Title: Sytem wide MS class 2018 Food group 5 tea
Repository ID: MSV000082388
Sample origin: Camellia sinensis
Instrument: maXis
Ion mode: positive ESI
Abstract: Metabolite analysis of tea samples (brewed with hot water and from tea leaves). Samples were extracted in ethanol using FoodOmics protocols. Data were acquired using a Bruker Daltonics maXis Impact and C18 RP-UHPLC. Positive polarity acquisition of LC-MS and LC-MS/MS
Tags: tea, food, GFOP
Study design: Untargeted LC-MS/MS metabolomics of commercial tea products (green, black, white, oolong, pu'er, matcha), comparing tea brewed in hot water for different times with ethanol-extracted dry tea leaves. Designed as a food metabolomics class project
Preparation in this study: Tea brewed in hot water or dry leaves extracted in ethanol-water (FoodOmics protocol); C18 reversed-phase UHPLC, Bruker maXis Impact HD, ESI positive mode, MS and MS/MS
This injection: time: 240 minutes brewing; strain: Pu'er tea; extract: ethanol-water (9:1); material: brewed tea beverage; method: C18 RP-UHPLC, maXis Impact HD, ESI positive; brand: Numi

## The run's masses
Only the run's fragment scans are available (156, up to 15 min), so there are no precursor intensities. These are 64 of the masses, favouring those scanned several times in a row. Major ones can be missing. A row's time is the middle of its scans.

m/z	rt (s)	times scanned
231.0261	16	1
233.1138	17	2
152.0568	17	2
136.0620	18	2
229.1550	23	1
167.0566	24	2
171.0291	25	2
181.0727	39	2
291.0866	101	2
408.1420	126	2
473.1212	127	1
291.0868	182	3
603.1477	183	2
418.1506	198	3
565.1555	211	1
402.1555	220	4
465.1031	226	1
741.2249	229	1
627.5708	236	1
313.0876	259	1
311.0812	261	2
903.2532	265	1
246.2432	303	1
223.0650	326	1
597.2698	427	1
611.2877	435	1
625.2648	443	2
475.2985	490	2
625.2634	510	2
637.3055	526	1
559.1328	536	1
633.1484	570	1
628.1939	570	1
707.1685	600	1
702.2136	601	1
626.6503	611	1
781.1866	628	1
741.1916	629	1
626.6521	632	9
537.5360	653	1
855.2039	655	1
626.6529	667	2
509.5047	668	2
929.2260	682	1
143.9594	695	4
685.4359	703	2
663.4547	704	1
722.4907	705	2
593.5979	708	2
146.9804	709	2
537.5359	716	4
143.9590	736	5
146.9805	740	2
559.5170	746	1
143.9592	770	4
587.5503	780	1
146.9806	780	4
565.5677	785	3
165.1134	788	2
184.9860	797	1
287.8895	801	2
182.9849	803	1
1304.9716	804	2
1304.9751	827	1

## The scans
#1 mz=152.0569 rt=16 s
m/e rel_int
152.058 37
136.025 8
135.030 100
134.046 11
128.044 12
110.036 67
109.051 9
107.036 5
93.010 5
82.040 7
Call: Peaks explained: 135.030 C5H3N4O+, 110.036 C4H4N3O+. C5H5N5O, seen as [M+H]+. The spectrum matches guanine, Nc1nc(O)c2[nH]cnc2n1 (MSI level 2). Belongs to Imidazopyrimidines.

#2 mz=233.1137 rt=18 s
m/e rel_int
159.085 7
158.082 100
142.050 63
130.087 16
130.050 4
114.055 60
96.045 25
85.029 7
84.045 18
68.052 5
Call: Fragment formulas: 158.082 C7H12NO3+, 142.050 C6H8NO3+, 114.055 C5H8NO2+, 96.045 C5H6NO+. Likely formula C9H16N2O5 ([M+H]+, ion C9H17N2O5+). Estimated probability 0.97. Class: Carboxylic acids and derivatives.

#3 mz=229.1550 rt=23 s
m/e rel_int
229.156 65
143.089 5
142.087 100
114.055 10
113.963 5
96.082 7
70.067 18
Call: [M]+ of C11H21N2O3; best candidate, uncertain: Tmap, CC(C(=O)N1CCCC1C(=O)[O-])[N+](C)(C)C. Estimated probability 0.67.
Possible structures (probability): Tmap, CC(C(=O)N1CCCC1C(=O)[O-])[N+](C)(C)C as [M]+ 67%; C[N+](C)(C)CCC(=O)N1CCCC1C(=O)O as [M]+ (in silico) 3%; none of these 30%

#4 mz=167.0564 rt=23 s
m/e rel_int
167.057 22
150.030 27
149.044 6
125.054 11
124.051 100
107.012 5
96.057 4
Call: Fragments: 150.030 C6H4N3O2+, 124.051 C5H6N3O+, 96.057 C4H6N3+. Likely formula C6H6N4O2 ([M+H]+, ion C6H7N4O2+). Estimated probability 0.99.
Possible structures for C6H6N4O2 [M+H]+ (probability): 7-methylxanthine, Cn1cnc2nc(O)nc(O)c21 12%; Cn1c(O)nc(O)c2ncnc1-2 (in silico) 5%; none of these 83%

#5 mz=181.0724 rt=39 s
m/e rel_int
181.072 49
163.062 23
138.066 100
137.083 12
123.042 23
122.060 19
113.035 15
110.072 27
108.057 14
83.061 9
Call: Assigned ions: 138.066 C6H8N3O+, 110.072 C5H8N3+. Putatively Theobromine (C7H8N4O2, [M+H]+): Cn1cnc2c1c(=O)[nH]c(=O)n2C. Compound class: Organoheterocyclic compounds / Imidazopyrimidines.

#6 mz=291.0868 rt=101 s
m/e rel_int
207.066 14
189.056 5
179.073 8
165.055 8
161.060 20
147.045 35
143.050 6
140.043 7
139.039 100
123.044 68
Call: Assigned product ions: 161.060 C10H9O2+, 147.045 C9H7O2+, 139.039 C7H7O3+, 123.044 C7H7O2+. [M+H]+ of epicatechin (C15H14O6); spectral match. Oc1cc(O)c2c(c1)OC(c1ccc(O)c(O)c1)C(O)C2 Ambiguous: 3`,4,4`,5,7-Pentahydroxyflavan (Oc1cc(O)c2c(c1)OC(c1ccc(O)c(O)c1)CC2O) fits too. Compound class: Flavonoids.

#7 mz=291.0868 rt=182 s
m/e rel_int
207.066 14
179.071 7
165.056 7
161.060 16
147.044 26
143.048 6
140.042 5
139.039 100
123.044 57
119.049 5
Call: Fragments: 161.060 C10H9O2+, 147.044 C9H7O2+, 139.039 C7H7O3+, 123.044 C7H7O2+. Neutral formula C15H14O6 ([M+H]+); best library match epicatechin, SMILES Oc1cc(O)c2c(c1)OC(c1ccc(O)c(O)c1)C(O)C2. Alternative with the same formula: 3`,4,4`,5,7-Pentahydroxyflavan (Oc1cc(O)c2c(c1)OC(c1ccc(O)c(O)c1)CC2O). Class: Flavonoids.

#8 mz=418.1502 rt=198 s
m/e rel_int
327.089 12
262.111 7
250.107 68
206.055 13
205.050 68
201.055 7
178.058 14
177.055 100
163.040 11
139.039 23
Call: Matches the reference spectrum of N-ethyl-2-pyrrolidinone substituted flavan-3-ols (three hydroxy groups on B-ring). Formula C21H23NO8, ion [M+H]+, structure CCN1C(=O)CCC1c1c(O)cc(O)c2c1OC(c1cc(O)c(O)c(O)c1)C(O)C2. Stereochemistry is not determined. (Phenylpropanoids and polyketides > Flavonoids)

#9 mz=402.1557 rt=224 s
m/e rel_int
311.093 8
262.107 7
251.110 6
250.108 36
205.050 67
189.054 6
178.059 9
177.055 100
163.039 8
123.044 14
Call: Assigned product ions: 311.093 C18H15O5+, 250.108 C13H16NO4+, 205.050 C11H9O4+, 177.055 C10H9O3+, 163.039 C9H7O3+, 123.044 C7H7O2+. Neutral formula C21H23NO7 ([M+H]+); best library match Puerins I-IV, SMILES CCN1C(=O)CCC1c1c(O)cc(O)c2c1OC(c1ccc(O)c(O)c1)C(O)C2. Isomers are not excluded. Class: Flavonoids.

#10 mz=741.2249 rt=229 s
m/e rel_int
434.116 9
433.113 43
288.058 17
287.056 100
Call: Assigned product ions: 433.113 C21H21O10+, 287.056 C15H11O6+. Likely formula C33H40O19 ([M+H]+, ion C33H41O19+). Estimated probability 1.00. Class: Flavonoids.
Possible structures for C33H40O19 [M+H]+ (probability): CC1OC(Oc2cc(O)c3c(=O)c(OC4OC(C)C(O)C(O)C4OC4OC(CO)C(O)C(O)C4O)c(-c4ccc(O)cc4)oc3c2)C(O)C(O)C1O 13%; CC1OC(Oc2cc(O)c3c(=O)c(OC4OC(C)C(OC5OC(CO)C(O)C(O)C5O)C(O)C4O)c(-c4ccc(O)cc4)oc3c2)C(O)C(O)C1O 13%; Kaempferol-3-Glucoside-2''-Rhamnoside-7-Rhamnoside, CC1OC(Oc2cc(O)c3c(=O)c(OC4OC(CO)C(O)C(O)C4OC4OC(C)C(O)C(O)C4O)c(-c4ccc(O)cc4)oc3c2)C(O)C(O)C1O 8%; CC1OC(Oc2c(-c3ccc(O)cc3)oc3cc(OC4OC(CO)C(O)C(O)C4OC4OC(C)C(O)C(O)C4O)cc(O)c3c2=O)C(O)C(O)C1O 8%; none of these 58%

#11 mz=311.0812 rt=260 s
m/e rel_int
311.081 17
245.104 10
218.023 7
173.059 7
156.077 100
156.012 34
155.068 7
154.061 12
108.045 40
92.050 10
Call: Fragment formulas: 156.077 C6H10N3O2+, 156.012 C6H6NO2S+, 108.045 C6H6NO+. [M+H]+ of C12H14N4O4S, probably Sulfadimethoxine, COc1cc(NS(=O)(=O)c2ccc(N)cc2)nc(OC)n1. Estimated probability 0.79. Class: Benzene and substituted derivatives.
Possible structures for C12H14N4O4S [M+H]+ (probability): Sulfadimethoxine, COc1cc(NS(=O)(=O)c2ccc(N)cc2)nc(OC)n1 79%; sulphamoprine, COc1cc(OC)nc(NS(=O)(=O)c2ccc(N)cc2)n1 9%; Sulfadoxine, COc1ncnc(NS(=O)(=O)c2ccc(N)cc2)c1OC 5%; none of these 7%

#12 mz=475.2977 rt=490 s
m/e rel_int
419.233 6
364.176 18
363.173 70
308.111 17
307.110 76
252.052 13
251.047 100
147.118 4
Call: Assigned product ions: 307.110 C16H20O4P+, 251.047 C12H12O4P+. Likely formula C28H43O4P ([M+H]+, ion C28H44O4P+). Estimated probability 0.90. Class: Organic phosphoric acids and derivatives.

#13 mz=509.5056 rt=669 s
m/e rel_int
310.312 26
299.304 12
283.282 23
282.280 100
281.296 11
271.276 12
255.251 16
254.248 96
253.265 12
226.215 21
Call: Fragment formulas: 310.312 C20H40NO+, 282.280 C18H36NO+, 281.296 C18H37N2+, 254.248 C16H32NO+, 253.265 C16H33N2+. [M+H]+ of C32H64N2O2; a weak lead is N-[2-(tetradecanoylamino)ethyl]hexadecanamide, CCCCCCCCCCCCCCCC(=O)NCCNC(=O)CCCCCCCCCCCCC or something close to it. Estimated probability 0.50. Class: Fatty Acyls.

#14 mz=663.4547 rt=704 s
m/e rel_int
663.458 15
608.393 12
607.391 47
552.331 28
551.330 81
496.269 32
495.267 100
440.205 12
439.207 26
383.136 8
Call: Peaks explained: 607.391 C38H56O4P+, 551.330 C34H48O4P+, 495.267 C30H40O4P+. Neutral formula C42H63O4P ([M+H]+); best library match Tris(2,4-di-tert-butylphenyl)phosphate, SMILES CC(C)(C)c1ccc(OP(=O)(Oc2ccc(C(C)(C)C)cc2C(C)(C)C)Oc2ccc(C(C)(C)C)cc2C(C)(C)C)c(C(C)(C)C)c1. Isomers are not excluded. (Organic acids and derivatives / Organic phosphoric acids and derivatives)

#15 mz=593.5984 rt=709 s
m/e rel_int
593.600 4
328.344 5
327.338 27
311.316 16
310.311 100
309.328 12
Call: Assigned ions: 327.338 C20H43N2O+, 310.311 C20H40NO+, 309.328 C20H41N2+. Likely CCCCCCCCCCCCCCCCCC(=O)NCCNC(=O)CCCCCCCCCCCCCCCCC or a close isomer (C38H76N2O2, [M+H]+). Estimated probability 0.75. Class: Fatty Acyls.

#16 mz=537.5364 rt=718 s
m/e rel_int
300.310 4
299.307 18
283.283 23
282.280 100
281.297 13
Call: Assigned ions: 299.307 C18H39N2O+, 282.280 C18H36NO+. [M+H]+ of C34H68N2O2; a weak lead is N-[2-(hexadecanoylamino)ethyl]hexadecanamide, CCCCCCCCCCCCCCCC(=O)NCCNC(=O)CCCCCCCCCCCCCCC or something close to it. Estimated probability 0.68. Class: Fatty Acyls.

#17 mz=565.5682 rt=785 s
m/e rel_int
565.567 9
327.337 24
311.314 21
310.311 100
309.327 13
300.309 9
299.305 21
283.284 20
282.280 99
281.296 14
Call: Peaks explained: 327.337 C20H43N2O+, 310.311 C20H40NO+, 309.327 C20H41N2+, 299.305 C18H39N2O+, 282.280 C18H36NO+, 281.296 C18H37N2+. Likely N-[2-(hexadecanoylamino)ethyl]octadecanamide, CCCCCCCCCCCCCCCCCC(=O)NCCNC(=O)CCCCCCCCCCCCCCC or a close isomer (C36H72N2O2, [M+H]+). Estimated probability 0.73. Class: Fatty Acyls.

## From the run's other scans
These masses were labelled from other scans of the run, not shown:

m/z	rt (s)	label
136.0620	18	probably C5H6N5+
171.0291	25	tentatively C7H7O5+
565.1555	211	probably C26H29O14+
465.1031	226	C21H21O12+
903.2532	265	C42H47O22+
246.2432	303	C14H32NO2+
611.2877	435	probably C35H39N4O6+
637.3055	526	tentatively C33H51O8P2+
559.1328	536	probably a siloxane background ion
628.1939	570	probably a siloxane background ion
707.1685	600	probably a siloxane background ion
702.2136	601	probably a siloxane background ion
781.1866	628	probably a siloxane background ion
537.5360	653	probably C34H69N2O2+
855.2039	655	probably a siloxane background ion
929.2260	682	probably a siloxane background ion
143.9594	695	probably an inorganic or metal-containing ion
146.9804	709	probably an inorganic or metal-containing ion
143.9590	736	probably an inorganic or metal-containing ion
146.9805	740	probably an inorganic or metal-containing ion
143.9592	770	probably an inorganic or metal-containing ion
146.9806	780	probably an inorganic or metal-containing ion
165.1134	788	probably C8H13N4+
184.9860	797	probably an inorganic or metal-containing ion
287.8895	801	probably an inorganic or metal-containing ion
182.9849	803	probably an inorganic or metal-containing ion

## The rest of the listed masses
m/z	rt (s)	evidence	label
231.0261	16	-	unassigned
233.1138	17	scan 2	probably C9H16N2O5 [M+H]+
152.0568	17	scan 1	putatively guanine, C5H5N5O [M+H]+
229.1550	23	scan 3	tentatively Tmap, C11H21N2O3 [M]+
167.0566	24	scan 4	probably C6H6N4O2 [M+H]+
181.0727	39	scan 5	putatively Theobromine, C7H8N4O2 [M+H]+
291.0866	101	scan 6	putatively epicatechin or an isomer, C15H14O6 [M+H]+
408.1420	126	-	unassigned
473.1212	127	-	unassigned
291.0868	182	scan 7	putatively epicatechin or an isomer, C15H14O6 [M+H]+
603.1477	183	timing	probably [2M+Na]+ of the molecule that gives 291.0868 (putatively epicatechin or an isomer)
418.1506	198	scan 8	putatively N-ethyl-2-pyrrolidinone substituted flavan-3-ols (three hydroxy groups on B-ring), C21H23NO8 [M+H]+
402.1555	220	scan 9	putatively Puerins I-IV, C21H23NO7 [M+H]+
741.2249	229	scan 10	probably C33H40O19 [M+H]+
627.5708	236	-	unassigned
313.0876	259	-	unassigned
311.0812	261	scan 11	likely Sulfadimethoxine, C12H14N4O4S [M+H]+, often an added standard
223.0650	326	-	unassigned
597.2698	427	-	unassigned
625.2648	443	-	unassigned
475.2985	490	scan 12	probably C28H43O4P [M+H]+
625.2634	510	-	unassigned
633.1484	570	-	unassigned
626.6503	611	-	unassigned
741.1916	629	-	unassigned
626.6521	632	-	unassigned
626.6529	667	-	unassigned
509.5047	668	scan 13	tentatively N-[2-(tetradecanoylamino)ethyl]hexadecanamide or an isomer, C32H64N2O2 [M+H]+, usually a lab contaminant
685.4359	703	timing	probably [M+Na]+ of the molecule that gives 663.4547 (putatively Tris(2,4-di-tert-butylphenyl)phosphate), usually a lab contaminant
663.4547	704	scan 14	putatively Tris(2,4-di-tert-butylphenyl)phosphate, C42H63O4P [M+H]+, usually a lab contaminant
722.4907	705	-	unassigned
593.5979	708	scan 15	likely CCCCCCCCCCCCCCCCCC(=O)NCCNC(=O)CCCCCCCCCCCCCCCCC or an isomer, C38H76N2O2 [M+H]+, usually a lab contaminant
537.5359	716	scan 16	tentatively N-[2-(hexadecanoylamino)ethyl]hexadecanamide or an isomer, C34H68N2O2 [M+H]+, usually a lab contaminant
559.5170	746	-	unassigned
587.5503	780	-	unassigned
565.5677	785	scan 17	likely N-[2-(hexadecanoylamino)ethyl]octadecanamide or an isomer, C36H72N2O2 [M+H]+, usually a lab contaminant
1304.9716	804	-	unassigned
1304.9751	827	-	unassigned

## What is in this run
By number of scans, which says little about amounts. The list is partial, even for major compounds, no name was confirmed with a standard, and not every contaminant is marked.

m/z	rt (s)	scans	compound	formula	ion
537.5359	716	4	tentatively N-[2-(hexadecanoylamino)ethyl]hexadecanamide or an isomer, usually a lab contaminant	C34H68N2O2	[M+H]+
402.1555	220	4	putatively Puerins I-IV	C21H23NO7	[M+H]+
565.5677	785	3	likely N-[2-(hexadecanoylamino)ethyl]octadecanamide or an isomer, usually a lab contaminant	C36H72N2O2	[M+H]+
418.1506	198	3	putatively N-ethyl-2-pyrrolidinone substituted flavan-3-ols (three hydroxy groups on B-ring)	C21H23NO8	[M+H]+
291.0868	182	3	putatively epicatechin or an isomer	C15H14O6	[M+H]+
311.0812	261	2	likely Sulfadimethoxine, often an added standard	C12H14N4O4S	[M+H]+
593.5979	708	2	likely CCCCCCCCCCCCCCCCCC(=O)NCCNC(=O)CCCCCCCCCCCCCCCCC or an isomer, usually a lab contaminant	C38H76N2O2	[M+H]+
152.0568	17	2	putatively guanine	C5H5N5O	[M+H]+
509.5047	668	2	tentatively N-[2-(tetradecanoylamino)ethyl]hexadecanamide or an isomer, usually a lab contaminant	C32H64N2O2	[M+H]+
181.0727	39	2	putatively Theobromine	C7H8N4O2	[M+H]+
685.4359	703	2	putatively Tris(2,4-di-tert-butylphenyl)phosphate, usually a lab contaminant	C42H63O4P	probably [M+Na]+
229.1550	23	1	tentatively Tmap	C11H21N2O3	[M]+